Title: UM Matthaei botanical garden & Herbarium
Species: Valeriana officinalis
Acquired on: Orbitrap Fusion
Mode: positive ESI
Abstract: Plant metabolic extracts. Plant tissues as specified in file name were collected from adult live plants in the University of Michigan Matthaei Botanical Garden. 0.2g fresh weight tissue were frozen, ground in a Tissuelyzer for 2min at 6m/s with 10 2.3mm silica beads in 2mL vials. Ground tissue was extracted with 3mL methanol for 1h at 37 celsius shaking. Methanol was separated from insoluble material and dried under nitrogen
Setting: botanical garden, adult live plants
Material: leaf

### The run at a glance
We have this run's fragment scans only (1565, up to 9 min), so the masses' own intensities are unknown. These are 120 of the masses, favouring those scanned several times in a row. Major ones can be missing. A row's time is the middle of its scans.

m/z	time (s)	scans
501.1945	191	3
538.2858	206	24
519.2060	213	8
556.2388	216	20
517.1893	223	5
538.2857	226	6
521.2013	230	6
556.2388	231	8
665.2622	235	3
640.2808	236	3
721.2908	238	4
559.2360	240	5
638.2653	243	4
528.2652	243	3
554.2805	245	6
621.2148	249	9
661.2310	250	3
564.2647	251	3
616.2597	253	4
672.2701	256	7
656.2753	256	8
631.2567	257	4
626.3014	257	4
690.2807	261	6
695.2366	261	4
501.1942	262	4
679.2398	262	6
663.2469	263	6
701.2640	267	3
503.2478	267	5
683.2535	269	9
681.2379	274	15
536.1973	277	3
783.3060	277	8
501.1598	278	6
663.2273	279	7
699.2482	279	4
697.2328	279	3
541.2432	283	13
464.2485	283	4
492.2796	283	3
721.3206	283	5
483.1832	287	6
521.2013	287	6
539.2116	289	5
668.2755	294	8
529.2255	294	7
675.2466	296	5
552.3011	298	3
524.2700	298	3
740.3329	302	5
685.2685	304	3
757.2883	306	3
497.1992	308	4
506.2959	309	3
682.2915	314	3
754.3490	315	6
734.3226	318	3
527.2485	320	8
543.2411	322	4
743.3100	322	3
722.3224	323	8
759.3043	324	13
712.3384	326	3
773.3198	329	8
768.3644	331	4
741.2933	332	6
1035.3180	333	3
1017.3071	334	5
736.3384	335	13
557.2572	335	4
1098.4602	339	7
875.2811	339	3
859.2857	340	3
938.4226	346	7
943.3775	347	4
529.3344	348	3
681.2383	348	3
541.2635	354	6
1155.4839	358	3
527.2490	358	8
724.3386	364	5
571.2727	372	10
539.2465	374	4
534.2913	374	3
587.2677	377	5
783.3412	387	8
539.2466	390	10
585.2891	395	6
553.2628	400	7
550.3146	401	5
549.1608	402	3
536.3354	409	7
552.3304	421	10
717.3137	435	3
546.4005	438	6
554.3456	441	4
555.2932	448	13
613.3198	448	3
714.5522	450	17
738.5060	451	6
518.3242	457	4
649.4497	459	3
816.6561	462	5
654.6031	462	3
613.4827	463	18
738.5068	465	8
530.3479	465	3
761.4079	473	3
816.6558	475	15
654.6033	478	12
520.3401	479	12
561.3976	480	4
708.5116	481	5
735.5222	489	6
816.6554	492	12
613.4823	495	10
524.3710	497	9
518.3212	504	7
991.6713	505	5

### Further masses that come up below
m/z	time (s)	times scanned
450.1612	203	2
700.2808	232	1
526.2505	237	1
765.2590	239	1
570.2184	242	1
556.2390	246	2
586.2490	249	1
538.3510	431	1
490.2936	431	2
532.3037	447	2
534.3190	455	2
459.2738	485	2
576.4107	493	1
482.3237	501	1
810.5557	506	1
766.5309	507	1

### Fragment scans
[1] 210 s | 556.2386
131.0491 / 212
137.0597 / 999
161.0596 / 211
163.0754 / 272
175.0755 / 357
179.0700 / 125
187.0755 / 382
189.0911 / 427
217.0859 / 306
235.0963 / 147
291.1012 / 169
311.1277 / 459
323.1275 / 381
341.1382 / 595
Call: [M+NH4]+ of C26H34O12: COc1cc(C(O)C2COC(c3ccc(OC4OC(CO)C(O)C(O)C4O)c(OC)c3)C2CO)ccc1O, or an isomer much like it. Estimated probability 0.93.
Annotated peaks: 217.0859 C13H13O3+; 189.0911 C12H13O2+; 187.0755 C12H11O2+; 179.0700 C10H11O3+; 175.0755 C11H11O2+; 163.0754 C10H11O2+; 161.0596 C10H9O2+; 137.0597 C8H9O2+; 131.0491 C9H7O+
Possible structures for C26H34O12 [M+NH4]+ (probability): olivil 4-O-glucopyranoside, COc1cc(CC2(O)COC(c3ccc(OC4OC(CO)C(O)C(O)C4O)c(OC)c3)C2CO)ccc1O, p=8%; COc1cc(C(O)C2COC(c3ccc(OC4OC(CO)C(O)C(O)C4O)c(OC)c3)C2CO)ccc1O, p=8%; Olivil 4'-O-glucoside, COc1cc(C2OCC(O)(Cc3ccc(OC4OC(CO)C(O)C(O)C4O)c(OC)c3)C2CO)ccc1O, p=6%; COc1cc2c(cc1O)CC(O)(CO)C(CO)C2c1ccc(OC2OC(CO)C(O)C(O)C2O)c(OC)c1, p=5%; Tanegoside (Not validated), COc1cc(C2OCC(C(OC3OC(CO)C(O)C(O)C3O)c3ccc(O)c(OC)c3)C2CO)ccc1O, p=4%; something else, p=69%

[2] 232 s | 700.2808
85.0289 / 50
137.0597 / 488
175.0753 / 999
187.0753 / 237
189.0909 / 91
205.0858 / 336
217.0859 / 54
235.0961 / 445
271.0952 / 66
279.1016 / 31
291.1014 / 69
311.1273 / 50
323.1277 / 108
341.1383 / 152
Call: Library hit: Pinoresinol diglucoside; C32H42O16; [M+NH4]+; COc1cc(C2OCC3C(c4ccc(OC5OC(CO)C(O)C(O)C5O)c(OC)c4)OCC23)ccc1OC1OC(CO)C(O)C(O)C1O. Stereochemistry is not determined.
Annotated peaks: 341.1383 C20H21O5+; 323.1277 C20H19O4+; 291.1014 C19H15O3+; 217.0859 C13H13O3+; 205.0858 C12H13O3+; 189.0909 C12H13O2+; 187.0753 C12H11O2+; 175.0753 C11H11O2+; 137.0597 C8H9O2+; 85.0289 C4H5O2+

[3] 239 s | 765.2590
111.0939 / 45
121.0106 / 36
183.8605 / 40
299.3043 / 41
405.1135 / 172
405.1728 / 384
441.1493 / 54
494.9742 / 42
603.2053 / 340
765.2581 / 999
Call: [M+Na]+ of C34H46O18; a weak lead is Eleutheroside E, COc1cc(C2OCC3C(c4cc(OC)c(OC5OC(CO)C(O)C(O)C5O)c(OC)c4)OCC23)cc(OC)c1OC1OC(CO)C(O)C(O)C1O or something close to it. Estimated probability 0.61.
Annotated peaks: 765.2581 C34H46NaO18+ precursor; 603.2053 C28H36NaO13+; 405.1728 C25H25O5+; 405.1135 C27H17O4+

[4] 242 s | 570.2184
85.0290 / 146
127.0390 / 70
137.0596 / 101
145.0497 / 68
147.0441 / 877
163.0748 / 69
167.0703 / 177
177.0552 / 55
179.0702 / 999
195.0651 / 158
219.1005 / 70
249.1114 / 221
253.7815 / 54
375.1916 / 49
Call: Likely COc1cc(C2OCC3(O)C(c4ccc(OC5OC(CO)C(O)C(O)C5O)c(OC)c4)OCC23O)ccc1O or a close isomer (C26H32O13, [M+NH4]+). Estimated probability 0.80. Likely class: Lignan glycosides.
Annotated peaks: 195.0651 C10H11O4+; 179.0702 C10H11O3+; 177.0552 C10H9O3+; 167.0703 C9H11O3+; 147.0441 C9H7O2+; 145.0497 C6H9O4+; 137.0596 C8H9O2+; 127.0390 C6H7O3+; 85.0290 C4H5O2+
Possible structures for C26H32O13 [M+NH4]+ (probability): COc1cc(C2OCC3(O)C(c4ccc(OC5OC(CO)C(O)C(O)C5O)c(OC)c4)OCC23O)ccc1O, p=37%; something else, p=63%

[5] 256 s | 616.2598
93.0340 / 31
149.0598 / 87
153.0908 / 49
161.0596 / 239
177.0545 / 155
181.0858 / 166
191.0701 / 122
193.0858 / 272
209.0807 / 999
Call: [M+NH4]+ of C28H38O14; a weak lead is COc1cc(C=CCO)cc(OC)c1OC(CO)C(O)c1cc(OC)c(OC2OC(CO)C(O)C(O)C2O)c(OC)c1 or something close to it. Estimated probability 0.52.
Annotated peaks: 209.0807 C11H13O4+; 193.0858 C11H13O3+; 191.0701 C11H11O3+; 181.0858 C10H13O3+; 177.0545 C10H9O3+; 161.0596 C10H9O2+; 153.0908 C9H13O2+; 149.0598 C9H9O2+
Possible structures for C28H38O14 [M+NH4]+ (probability): COc1cc(C=CCO)cc(OC)c1OC(CO)C(O)c1cc(OC)c(OC2OC(CO)C(O)C(O)C2O)c(OC)c1, p=11%; COc1cc(C(O)C(COC2OC(CO)C(O)C(O)C2O)Oc2c(OC)cc(C=CCO)cc2OC)cc(OC)c1O, p=9%; COc1cc(C(O)C(CO)Oc2c(OC)cc(C=CCOC3OC(CO)C(O)C(O)C3O)cc2OC)cc(OC)c1O, p=4%; COc1cc(C(O)C(COC2C(O)OC(CO)C(O)C2O)Oc2c(OC)cc(C=CCO)cc2OC)cc(OC)c1O, p=3%; something else, p=73%

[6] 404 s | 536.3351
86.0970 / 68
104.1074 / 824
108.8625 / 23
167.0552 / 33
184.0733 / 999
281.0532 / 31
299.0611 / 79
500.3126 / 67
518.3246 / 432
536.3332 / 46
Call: Tentatively the lipid LPC 18:2;O (C26H50NO8P, [M+H]+). Estimated probability 0.94.
Annotated peaks: 536.3332 C26H51NO8P+ precursor; 518.3246 C26H49NO7P+ loss of H2O; 184.0733 C5H15NO4P+; 104.1074 C5H14NO+; 86.0970 C5H12N+

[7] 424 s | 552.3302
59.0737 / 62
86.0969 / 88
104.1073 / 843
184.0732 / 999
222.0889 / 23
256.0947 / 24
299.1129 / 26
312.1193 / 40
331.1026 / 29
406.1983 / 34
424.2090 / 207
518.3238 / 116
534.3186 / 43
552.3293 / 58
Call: Tentatively the lipid LPC 18:2;O2 (C26H50NO9P, [M+H]+). Estimated probability 0.91.
Annotated peaks: 552.3293 C26H51NO9P+ precursor; 184.0732 C5H15NO4P+; 104.1073 C5H14NO+; 86.0969 C5H12N+

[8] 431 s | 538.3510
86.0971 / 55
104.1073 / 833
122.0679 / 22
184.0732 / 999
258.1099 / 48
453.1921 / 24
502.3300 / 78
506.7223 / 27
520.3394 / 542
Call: Probably LPC 18:1;O, C26H52NO8P, as [M+H]+. Estimated probability 0.90.
Annotated peaks: 502.3300 C26H49NO6P+ loss of 2 H2O; 184.0732 C5H15NO4P+; 104.1073 C5H14NO+; 86.0971 C5H12N+

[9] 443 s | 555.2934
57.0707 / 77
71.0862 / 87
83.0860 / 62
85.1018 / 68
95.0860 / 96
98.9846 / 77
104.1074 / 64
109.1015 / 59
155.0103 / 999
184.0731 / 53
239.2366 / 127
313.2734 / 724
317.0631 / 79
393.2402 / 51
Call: Tentatively the lipid LPI 16:0 (C25H49O12P, [M+H-H2O]+). Estimated probability 0.68.
Annotated peaks: 393.2402 C19H38O6P+; 317.0631 C9H18O10P+; 155.0103 C3H8O5P+; 109.1015 C8H13+; 98.9846 H4O4P+; 95.0860 C7H11+; 85.1018 C6H13+; 83.0860 C6H11+; 71.0862 C5H11+; 57.0707 C4H9+

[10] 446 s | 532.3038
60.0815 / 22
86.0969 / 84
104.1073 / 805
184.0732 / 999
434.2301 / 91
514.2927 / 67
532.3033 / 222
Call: Probably PC 18:3, C26H46NO8P, as [M+H]+. Estimated probability 0.74.
Annotated peaks: 532.3033 C26H47NO8P+ precursor; 514.2927 C26H45NO7P+ loss of H2O; 434.2301 C20H37NO7P+ loss of C6H10O; 184.0732 C5H15NO4P+; 104.1073 C5H14NO+; 86.0969 C5H12N+

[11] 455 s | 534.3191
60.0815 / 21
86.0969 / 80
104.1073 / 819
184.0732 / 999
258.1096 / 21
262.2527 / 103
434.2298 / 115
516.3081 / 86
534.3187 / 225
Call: Probably PC 18:2, C26H48NO8P, as [M+H]+. Estimated probability 0.88.
Annotated peaks: 534.3187 C26H49NO8P+ precursor; 184.0732 C5H15NO4P+; 104.1073 C5H14NO+; 86.0969 C5H12N+

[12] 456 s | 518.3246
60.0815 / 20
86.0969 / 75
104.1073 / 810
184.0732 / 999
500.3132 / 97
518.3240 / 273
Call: [M+H]+ of LPC 18:3, C26H48NO7P (rule-based lipid annotation).
Annotated peaks: 518.3240 C26H49NO7P+ precursor; 184.0732 C5H15NO4P+; 104.1073 C5H14NO+; 86.0969 C5H12N+

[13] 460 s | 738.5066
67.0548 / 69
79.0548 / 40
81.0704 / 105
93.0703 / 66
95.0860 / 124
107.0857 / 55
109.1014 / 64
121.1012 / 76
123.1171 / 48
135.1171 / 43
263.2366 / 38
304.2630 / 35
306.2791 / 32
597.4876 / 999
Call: [M+H]+ of PE 36:5, C41H72NO8P (rule-based lipid annotation).
Annotated peaks: 135.1171 C10H15+; 123.1171 C9H15+; 121.1012 C9H13+; 109.1014 C8H13+; 107.0857 C8H11+; 95.0860 C7H11+; 93.0703 C7H9+; 81.0704 C6H9+; 79.0548 C6H7+; 67.0548 C5H7+

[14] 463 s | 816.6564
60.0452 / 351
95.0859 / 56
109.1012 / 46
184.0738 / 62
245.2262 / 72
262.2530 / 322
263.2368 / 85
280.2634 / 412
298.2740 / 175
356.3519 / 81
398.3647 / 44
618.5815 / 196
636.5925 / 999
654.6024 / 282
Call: Tentatively the lipid HexCer 40:1;O4 (C46H89NO10, [M+H]+). Estimated probability 0.67.
Annotated peaks: 636.5925 C40H78NO4+; 398.3647 C24H48NO3+; 298.2740 C18H36NO2+; 280.2634 C18H34NO+; 262.2530 C18H32N+; 109.1012 C8H13+; 95.0859 C7H11+; 60.0452 C2H6NO+

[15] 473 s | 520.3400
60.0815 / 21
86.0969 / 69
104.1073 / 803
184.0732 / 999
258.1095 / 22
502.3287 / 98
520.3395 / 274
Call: Lipid: LPC 18:2 (C26H50NO7P, [M+H]+).
Annotated peaks: 520.3395 C26H51NO7P+ precursor; 184.0732 C5H15NO4P+; 104.1073 C5H14NO+; 86.0969 C5H12N+

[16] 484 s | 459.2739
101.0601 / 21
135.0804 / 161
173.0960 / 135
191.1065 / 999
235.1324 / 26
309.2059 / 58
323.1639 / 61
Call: [M+H]+ of C27H38O6, probably CCCCOCCOCC(O)COc1ccc(C(C)(C)c2ccc(OCC3CO3)cc2)cc1. Estimated probability 0.71. Likely class: Benzene and substituted derivatives.
Annotated peaks: 191.1065 C12H15O2+ (*C(C)(C)c1ccc(OCC2CO2)cc1); 173.0960 C12H13O+; 135.0804 C9H11O+
Possible structures for C27H38O6 [M+H]+ (probability): CCCCOCCOCC(O)COc1ccc(C(C)(C)c2ccc(OCC3CO3)cc2)cc1, p=71%; something else, p=29%

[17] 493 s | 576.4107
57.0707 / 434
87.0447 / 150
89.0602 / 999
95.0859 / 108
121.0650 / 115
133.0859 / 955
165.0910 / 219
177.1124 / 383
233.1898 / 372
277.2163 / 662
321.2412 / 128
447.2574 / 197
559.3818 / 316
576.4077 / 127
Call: Tentatively Anapoe-X-114, CC(C)(C)CC(C)(C)c1ccc(OCCOCCOCCOCCOCCOCCOCCOCCO)cc1 (C30H54O9, [M+NH4]+). Estimated probability 0.53.
Annotated peaks: 576.4077 C30H58NO9+ precursor; 277.2163 C18H29O2+; 177.1124 C8H17O4+; 165.0910 C10H13O2+; 133.0859 C6H13O3+; 121.0650 C8H9O+; 95.0859 C7H11+; 89.0602 C4H9O2+; 87.0447 C4H7O2+; 57.0707 C4H9+
Possible structures for C30H54O9 [M+NH4]+ (probability): Anapoe-X-114, CC(C)(C)CC(C)(C)c1ccc(OCCOCCOCCOCCOCCOCCOCCOCCO)cc1, p=53%; CCCCCCCCc1ccc(OCCOCCOCCOCCOCCOCCOCCOCCO)cc1, p=11%; something else, p=36%

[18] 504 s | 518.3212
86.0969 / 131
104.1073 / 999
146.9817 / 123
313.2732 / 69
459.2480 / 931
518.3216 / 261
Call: [M+Na]+ of LPC 16:0, C24H50NO7P; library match, given at the level the spectrum supports.
Annotated peaks: 518.3216 C24H50NNaO7P+ precursor; 146.9817 C2H5NaO4P+; 104.1073 C5H14NO+; 86.0969 C5H12N+

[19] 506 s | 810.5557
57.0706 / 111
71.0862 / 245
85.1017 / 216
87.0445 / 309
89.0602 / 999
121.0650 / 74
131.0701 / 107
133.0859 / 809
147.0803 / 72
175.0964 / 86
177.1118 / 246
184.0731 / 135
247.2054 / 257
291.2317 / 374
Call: [M+NH4]+ of C41H76O14; a weak lead is CCCCCCCCCc1ccc(OCCOCCOCCOCCOCCOCCOCCOCCOCCOCCOCCOCCOCCO)cc1 or something close to it. Estimated probability 0.52.
Annotated peaks: 291.2317 C19H31O2+; 177.1118 C8H17O4+; 175.0964 C8H15O4+; 147.0803 C10H11O+; 133.0859 C6H13O3+; 131.0701 C6H11O3+; 121.0650 C8H9O+; 89.0602 C4H9O2+; 87.0445 C4H7O2+; 85.1017 C6H13+; 71.0862 C5H11+; 57.0706 C4H9+
Possible structures for C41H76O14 [M+NH4]+ (probability): CCCCCCCCCc1ccc(OCCOCCOCCOCCOCCOCCOCCOCCOCCOCCOCCOCCOCCO)cc1, p=23%; CCCCCCC(C)(C)c1ccc(OCCOCCOCCOCCOCCOCCOCCOCCOCCOCCOCCOCCOCCO)cc1, p=5%; CCC(C)CCC(CC)c1ccc(OCCOCCOCCOCCOCCOCCOCCOCCOCCOCCOCCOCCOCCO)cc1, p=5%; CCCCCC(C)(CC)c1ccc(OCCOCCOCCOCCOCCOCCOCCOCCOCCOCCOCCOCCOCCO)cc1, p=3%; something else, p=64%

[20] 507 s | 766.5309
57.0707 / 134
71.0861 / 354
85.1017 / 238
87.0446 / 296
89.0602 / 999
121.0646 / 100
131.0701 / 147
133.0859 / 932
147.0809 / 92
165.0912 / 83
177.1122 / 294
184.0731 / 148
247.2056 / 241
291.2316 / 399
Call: [M+NH4]+ of C39H72O13; a weak lead is CCCCCCCCCc1ccc(OCCOCCOCCOCCOCCOCCOCCOCCOCCOCCOCCOCCO)cc1 or something close to it. Estimated probability 0.52.
Annotated peaks: 247.2056 C17H27O+; 177.1122 C8H17O4+; 165.0912 C10H13O2+; 147.0809 C10H11O+; 133.0859 C6H13O3+; 131.0701 C6H11O3+; 121.0646 C8H9O+; 89.0602 C4H9O2+; 87.0446 C4H7O2+; 85.1017 C6H13+; 71.0861 C5H11+; 57.0707 C4H9+
Possible structures for C39H72O13 [M+NH4]+ (probability): CCCCCCCCCc1ccc(OCCOCCOCCOCCOCCOCCOCCOCCOCCOCCOCCOCCO)cc1, p=33%; CCCCCCC(C)(C)c1ccc(OCCOCCOCCOCCOCCOCCOCCOCCOCCOCCOCCOCCO)cc1, p=4%; something else, p=63%

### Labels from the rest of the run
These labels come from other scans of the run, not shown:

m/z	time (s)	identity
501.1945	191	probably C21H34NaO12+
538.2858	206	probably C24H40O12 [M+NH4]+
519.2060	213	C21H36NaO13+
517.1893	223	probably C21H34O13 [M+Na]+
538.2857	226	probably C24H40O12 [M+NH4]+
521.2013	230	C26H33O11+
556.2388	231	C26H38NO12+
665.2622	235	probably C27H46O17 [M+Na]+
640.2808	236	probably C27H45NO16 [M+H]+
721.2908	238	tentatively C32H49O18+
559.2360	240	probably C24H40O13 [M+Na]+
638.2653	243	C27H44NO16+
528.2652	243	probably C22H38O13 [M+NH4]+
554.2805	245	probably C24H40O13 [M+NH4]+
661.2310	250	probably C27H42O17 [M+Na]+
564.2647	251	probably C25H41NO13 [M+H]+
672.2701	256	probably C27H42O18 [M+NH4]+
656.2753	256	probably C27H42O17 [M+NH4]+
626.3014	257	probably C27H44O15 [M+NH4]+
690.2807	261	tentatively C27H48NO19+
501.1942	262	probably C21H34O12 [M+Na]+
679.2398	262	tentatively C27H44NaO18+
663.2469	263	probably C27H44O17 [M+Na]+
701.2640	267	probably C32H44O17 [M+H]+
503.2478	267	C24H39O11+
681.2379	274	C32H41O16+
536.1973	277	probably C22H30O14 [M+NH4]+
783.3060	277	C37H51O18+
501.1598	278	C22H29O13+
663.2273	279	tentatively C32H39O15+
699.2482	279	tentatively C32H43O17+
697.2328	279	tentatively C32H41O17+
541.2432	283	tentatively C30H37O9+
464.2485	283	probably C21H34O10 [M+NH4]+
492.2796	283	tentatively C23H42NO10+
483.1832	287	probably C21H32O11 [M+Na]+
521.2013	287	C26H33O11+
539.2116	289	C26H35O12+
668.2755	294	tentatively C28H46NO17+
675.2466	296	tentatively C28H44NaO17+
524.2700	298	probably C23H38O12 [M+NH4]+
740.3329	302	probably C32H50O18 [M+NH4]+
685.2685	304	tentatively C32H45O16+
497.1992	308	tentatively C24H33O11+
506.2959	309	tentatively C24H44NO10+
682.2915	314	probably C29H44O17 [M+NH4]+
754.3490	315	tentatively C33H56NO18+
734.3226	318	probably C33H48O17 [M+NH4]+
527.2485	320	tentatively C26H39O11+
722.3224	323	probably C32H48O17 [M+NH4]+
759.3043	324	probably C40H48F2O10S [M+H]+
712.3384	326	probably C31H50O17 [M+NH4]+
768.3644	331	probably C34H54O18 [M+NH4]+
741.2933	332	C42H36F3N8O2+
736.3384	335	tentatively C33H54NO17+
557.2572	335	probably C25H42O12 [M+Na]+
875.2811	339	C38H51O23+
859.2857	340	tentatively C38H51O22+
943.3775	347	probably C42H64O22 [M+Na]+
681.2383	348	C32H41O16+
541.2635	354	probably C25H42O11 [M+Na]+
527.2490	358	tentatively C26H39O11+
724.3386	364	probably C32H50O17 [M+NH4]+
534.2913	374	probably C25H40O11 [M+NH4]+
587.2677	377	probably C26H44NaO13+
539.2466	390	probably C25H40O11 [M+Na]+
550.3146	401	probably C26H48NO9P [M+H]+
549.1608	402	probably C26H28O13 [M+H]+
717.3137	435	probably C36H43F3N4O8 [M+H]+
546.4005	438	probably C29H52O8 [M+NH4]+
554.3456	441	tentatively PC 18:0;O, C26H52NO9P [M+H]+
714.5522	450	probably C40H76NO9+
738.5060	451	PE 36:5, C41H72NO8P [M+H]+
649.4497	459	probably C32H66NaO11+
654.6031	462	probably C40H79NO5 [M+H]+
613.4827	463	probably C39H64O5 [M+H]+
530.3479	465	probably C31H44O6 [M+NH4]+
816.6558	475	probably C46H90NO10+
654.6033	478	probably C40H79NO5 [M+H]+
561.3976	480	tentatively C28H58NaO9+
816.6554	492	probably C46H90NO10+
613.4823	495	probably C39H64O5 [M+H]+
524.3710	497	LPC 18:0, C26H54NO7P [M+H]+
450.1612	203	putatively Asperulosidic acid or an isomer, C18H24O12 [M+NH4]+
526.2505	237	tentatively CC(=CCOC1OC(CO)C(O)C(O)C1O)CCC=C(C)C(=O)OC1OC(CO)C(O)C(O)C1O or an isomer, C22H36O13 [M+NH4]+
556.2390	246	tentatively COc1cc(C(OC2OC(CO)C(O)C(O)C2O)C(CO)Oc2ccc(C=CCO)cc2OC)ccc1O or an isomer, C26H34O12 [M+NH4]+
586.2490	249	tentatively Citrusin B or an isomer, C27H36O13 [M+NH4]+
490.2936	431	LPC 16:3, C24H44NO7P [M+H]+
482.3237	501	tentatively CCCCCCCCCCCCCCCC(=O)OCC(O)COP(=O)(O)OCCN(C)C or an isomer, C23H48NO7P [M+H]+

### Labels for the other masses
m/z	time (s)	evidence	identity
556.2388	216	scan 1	COc1cc(C(O)C2COC(c3ccc(OC4OC(CO)C(O)C(O)C4O)c(OC)c3)C2CO)ccc1O or an isomer, C26H34O12 [M+NH4]+
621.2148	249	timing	probably [M+Na]+ of the molecule that gives 616.2597 (C28H38O14)
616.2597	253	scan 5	tentatively COc1cc(C=CCO)cc(OC)c1OC(CO)C(O)c1cc(OC)c(OC2OC(CO)C(O)C(O)C2O)c(OC)c1 or an isomer, C28H38O14 [M+NH4]+
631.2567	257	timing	probably [M+Na]+ of the molecule that gives 626.3014 (C27H44O15)
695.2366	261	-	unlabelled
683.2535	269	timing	probably [M+H-H2O]+ of the molecule that gives 701.2640 (C32H44O17)
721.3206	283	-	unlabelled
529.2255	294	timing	probably [M+Na]+ of the molecule that gives 524.2700 (C23H38O12)
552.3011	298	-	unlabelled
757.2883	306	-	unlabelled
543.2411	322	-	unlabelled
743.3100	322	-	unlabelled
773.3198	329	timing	probably [M+Na]+ of the molecule that gives 768.3644 (C34H54O18)
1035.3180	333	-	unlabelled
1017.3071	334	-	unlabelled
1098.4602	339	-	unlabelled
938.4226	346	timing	probably [M+NH4]+ of the molecule that gives 943.3775 (C42H64O22)
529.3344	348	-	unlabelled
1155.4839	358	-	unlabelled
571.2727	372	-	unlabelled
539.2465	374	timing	probably [M+Na]+ of the molecule that gives 534.2913 (C25H40O11)
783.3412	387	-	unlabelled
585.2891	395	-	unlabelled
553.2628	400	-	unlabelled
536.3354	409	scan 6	tentatively LPC 18:2;O, C26H50NO8P [M+H]+
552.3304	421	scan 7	tentatively LPC 18:2;O2, C26H50NO9P [M+H]+
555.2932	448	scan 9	tentatively LPI 16:0, C25H49O12P [M+H-H2O]+
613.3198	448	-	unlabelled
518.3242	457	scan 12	LPC 18:3, C26H48NO7P [M+H]+
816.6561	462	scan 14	tentatively HexCer 40:1;O4, C46H89NO10 [M+H]+
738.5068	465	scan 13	PE 36:5, C41H72NO8P [M+H]+
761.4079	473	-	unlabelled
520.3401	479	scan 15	LPC 18:2, C26H50NO7P [M+H]+
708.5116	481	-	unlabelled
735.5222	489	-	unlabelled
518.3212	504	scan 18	putatively LPC 16:0, C24H50NO7P [M+Na]+
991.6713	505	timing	probably [2M+H]+ of the molecule that gives 518.3212 (putatively LPC 16:0)
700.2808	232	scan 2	putatively Pinoresinol diglucoside or an isomer, C32H42O16 [M+NH4]+
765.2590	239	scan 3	tentatively Eleutheroside E or an isomer, C34H46O18 [M+Na]+
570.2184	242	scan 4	likely COc1cc(C2OCC3(O)C(c4ccc(OC5OC(CO)C(O)C(O)C5O)c(OC)c4)OCC23O)ccc1O or an isomer, C26H32O13 [M+NH4]+
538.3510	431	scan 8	likely LPC 18:1;O, C26H52NO8P [M+H]+
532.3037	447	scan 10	likely PC 18:3, C26H46NO8P [M+H]+
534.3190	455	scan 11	likely PC 18:2, C26H48NO8P [M+H]+
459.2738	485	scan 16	likely CCCCOCCOCC(O)COc1ccc(C(C)(C)c2ccc(OCC3CO3)cc2)cc1, C27H38O6 [M+H]+, usually a lab contaminant
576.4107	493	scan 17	tentatively Anapoe-X-114, C30H54O9 [M+NH4]+, usually a lab contaminant
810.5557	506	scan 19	tentatively CCCCCCCCCc1ccc(OCCOCCOCCOCCOCCOCCOCCOCCOCCOCCOCCOCCOCCO)cc1 or an isomer, C41H76O14 [M+NH4]+, usually a lab contaminant
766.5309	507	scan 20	tentatively CCCCCCCCCc1ccc(OCCOCCOCCOCCOCCOCCOCCOCCOCCOCCOCCOCCO)cc1 or an isomer, C39H72O13 [M+NH4]+, usually a lab contaminant

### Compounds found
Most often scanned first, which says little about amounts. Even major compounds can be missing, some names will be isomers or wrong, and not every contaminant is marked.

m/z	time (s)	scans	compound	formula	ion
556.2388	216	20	COc1cc(C(O)C2COC(c3ccc(OC4OC(CO)C(O)C(O)C4O)c(OC)c3)C2CO)ccc1O or an isomer	C26H34O12	[M+NH4]+
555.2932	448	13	tentatively LPI 16:0	C25H49O12P	[M+H-H2O]+
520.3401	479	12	LPC 18:2	C26H50NO7P	[M+H]+
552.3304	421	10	tentatively LPC 18:2;O2	C26H50NO9P	[M+H]+
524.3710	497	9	LPC 18:0	C26H54NO7P	[M+H]+
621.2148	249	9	tentatively COc1cc(C=CCO)cc(OC)c1OC(CO)C(O)c1cc(OC)c(OC2OC(CO)C(O)C(O)C2O)c(OC)c1 or an isomer	C28H38O14	probably [M+Na]+
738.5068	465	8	PE 36:5	C41H72NO8P	[M+H]+
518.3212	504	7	putatively LPC 16:0	C24H50NO7P	[M+Na]+
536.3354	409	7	tentatively LPC 18:2;O	C26H50NO8P	[M+H]+
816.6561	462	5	tentatively HexCer 40:1;O4	C46H89NO10	[M+H]+
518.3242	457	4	LPC 18:3	C26H48NO7P	[M+H]+
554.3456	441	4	tentatively PC 18:0;O	C26H52NO9P	[M+H]+
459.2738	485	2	likely CCCCOCCOCC(O)COc1ccc(C(C)(C)c2ccc(OCC3CO3)cc2)cc1, usually a lab contaminant	C27H38O6	[M+H]+
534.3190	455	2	likely PC 18:2	C26H48NO8P	[M+H]+
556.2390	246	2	tentatively COc1cc(C(OC2OC(CO)C(O)C(O)C2O)C(CO)Oc2ccc(C=CCO)cc2OC)ccc1O or an isomer	C26H34O12	[M+NH4]+
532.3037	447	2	likely PC 18:3	C26H46NO8P	[M+H]+
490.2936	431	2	LPC 16:3	C24H44NO7P	[M+H]+
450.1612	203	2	putatively Asperulosidic acid or an isomer	C18H24O12	[M+NH4]+
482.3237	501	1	tentatively CCCCCCCCCCCCCCCC(=O)OCC(O)COP(=O)(O)OCCN(C)C or an isomer	C23H48NO7P	[M+H]+
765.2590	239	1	tentatively Eleutheroside E or an isomer	C34H46O18	[M+Na]+
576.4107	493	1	tentatively Anapoe-X-114, usually a lab contaminant	C30H54O9	[M+NH4]+
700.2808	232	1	putatively Pinoresinol diglucoside or an isomer	C32H42O16	[M+NH4]+
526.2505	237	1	tentatively CC(=CCOC1OC(CO)C(O)C(O)C1O)CCC=C(C)C(=O)OC1OC(CO)C(O)C(O)C1O or an isomer	C22H36O13	[M+NH4]+
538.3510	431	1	likely LPC 18:1;O	C26H52NO8P	[M+H]+
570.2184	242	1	likely COc1cc(C2OCC3(O)C(c4ccc(OC5OC(CO)C(O)C(O)C5O)c(OC)c4)OCC23O)ccc1O or an isomer	C26H32O13	[M+NH4]+
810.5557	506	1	tentatively CCCCCCCCCc1ccc(OCCOCCOCCOCCOCCOCCOCCOCCOCCOCCOCCOCCOCCO)cc1 or an isomer, usually a lab contaminant	C41H76O14	[M+NH4]+
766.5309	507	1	tentatively CCCCCCCCCc1ccc(OCCOCCOCCOCCOCCOCCOCCOCCOCCOCCOCCOCCO)cc1 or an isomer, usually a lab contaminant	C39H72O13	[M+NH4]+
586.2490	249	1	tentatively Citrusin B or an isomer	C27H36O13	[M+NH4]+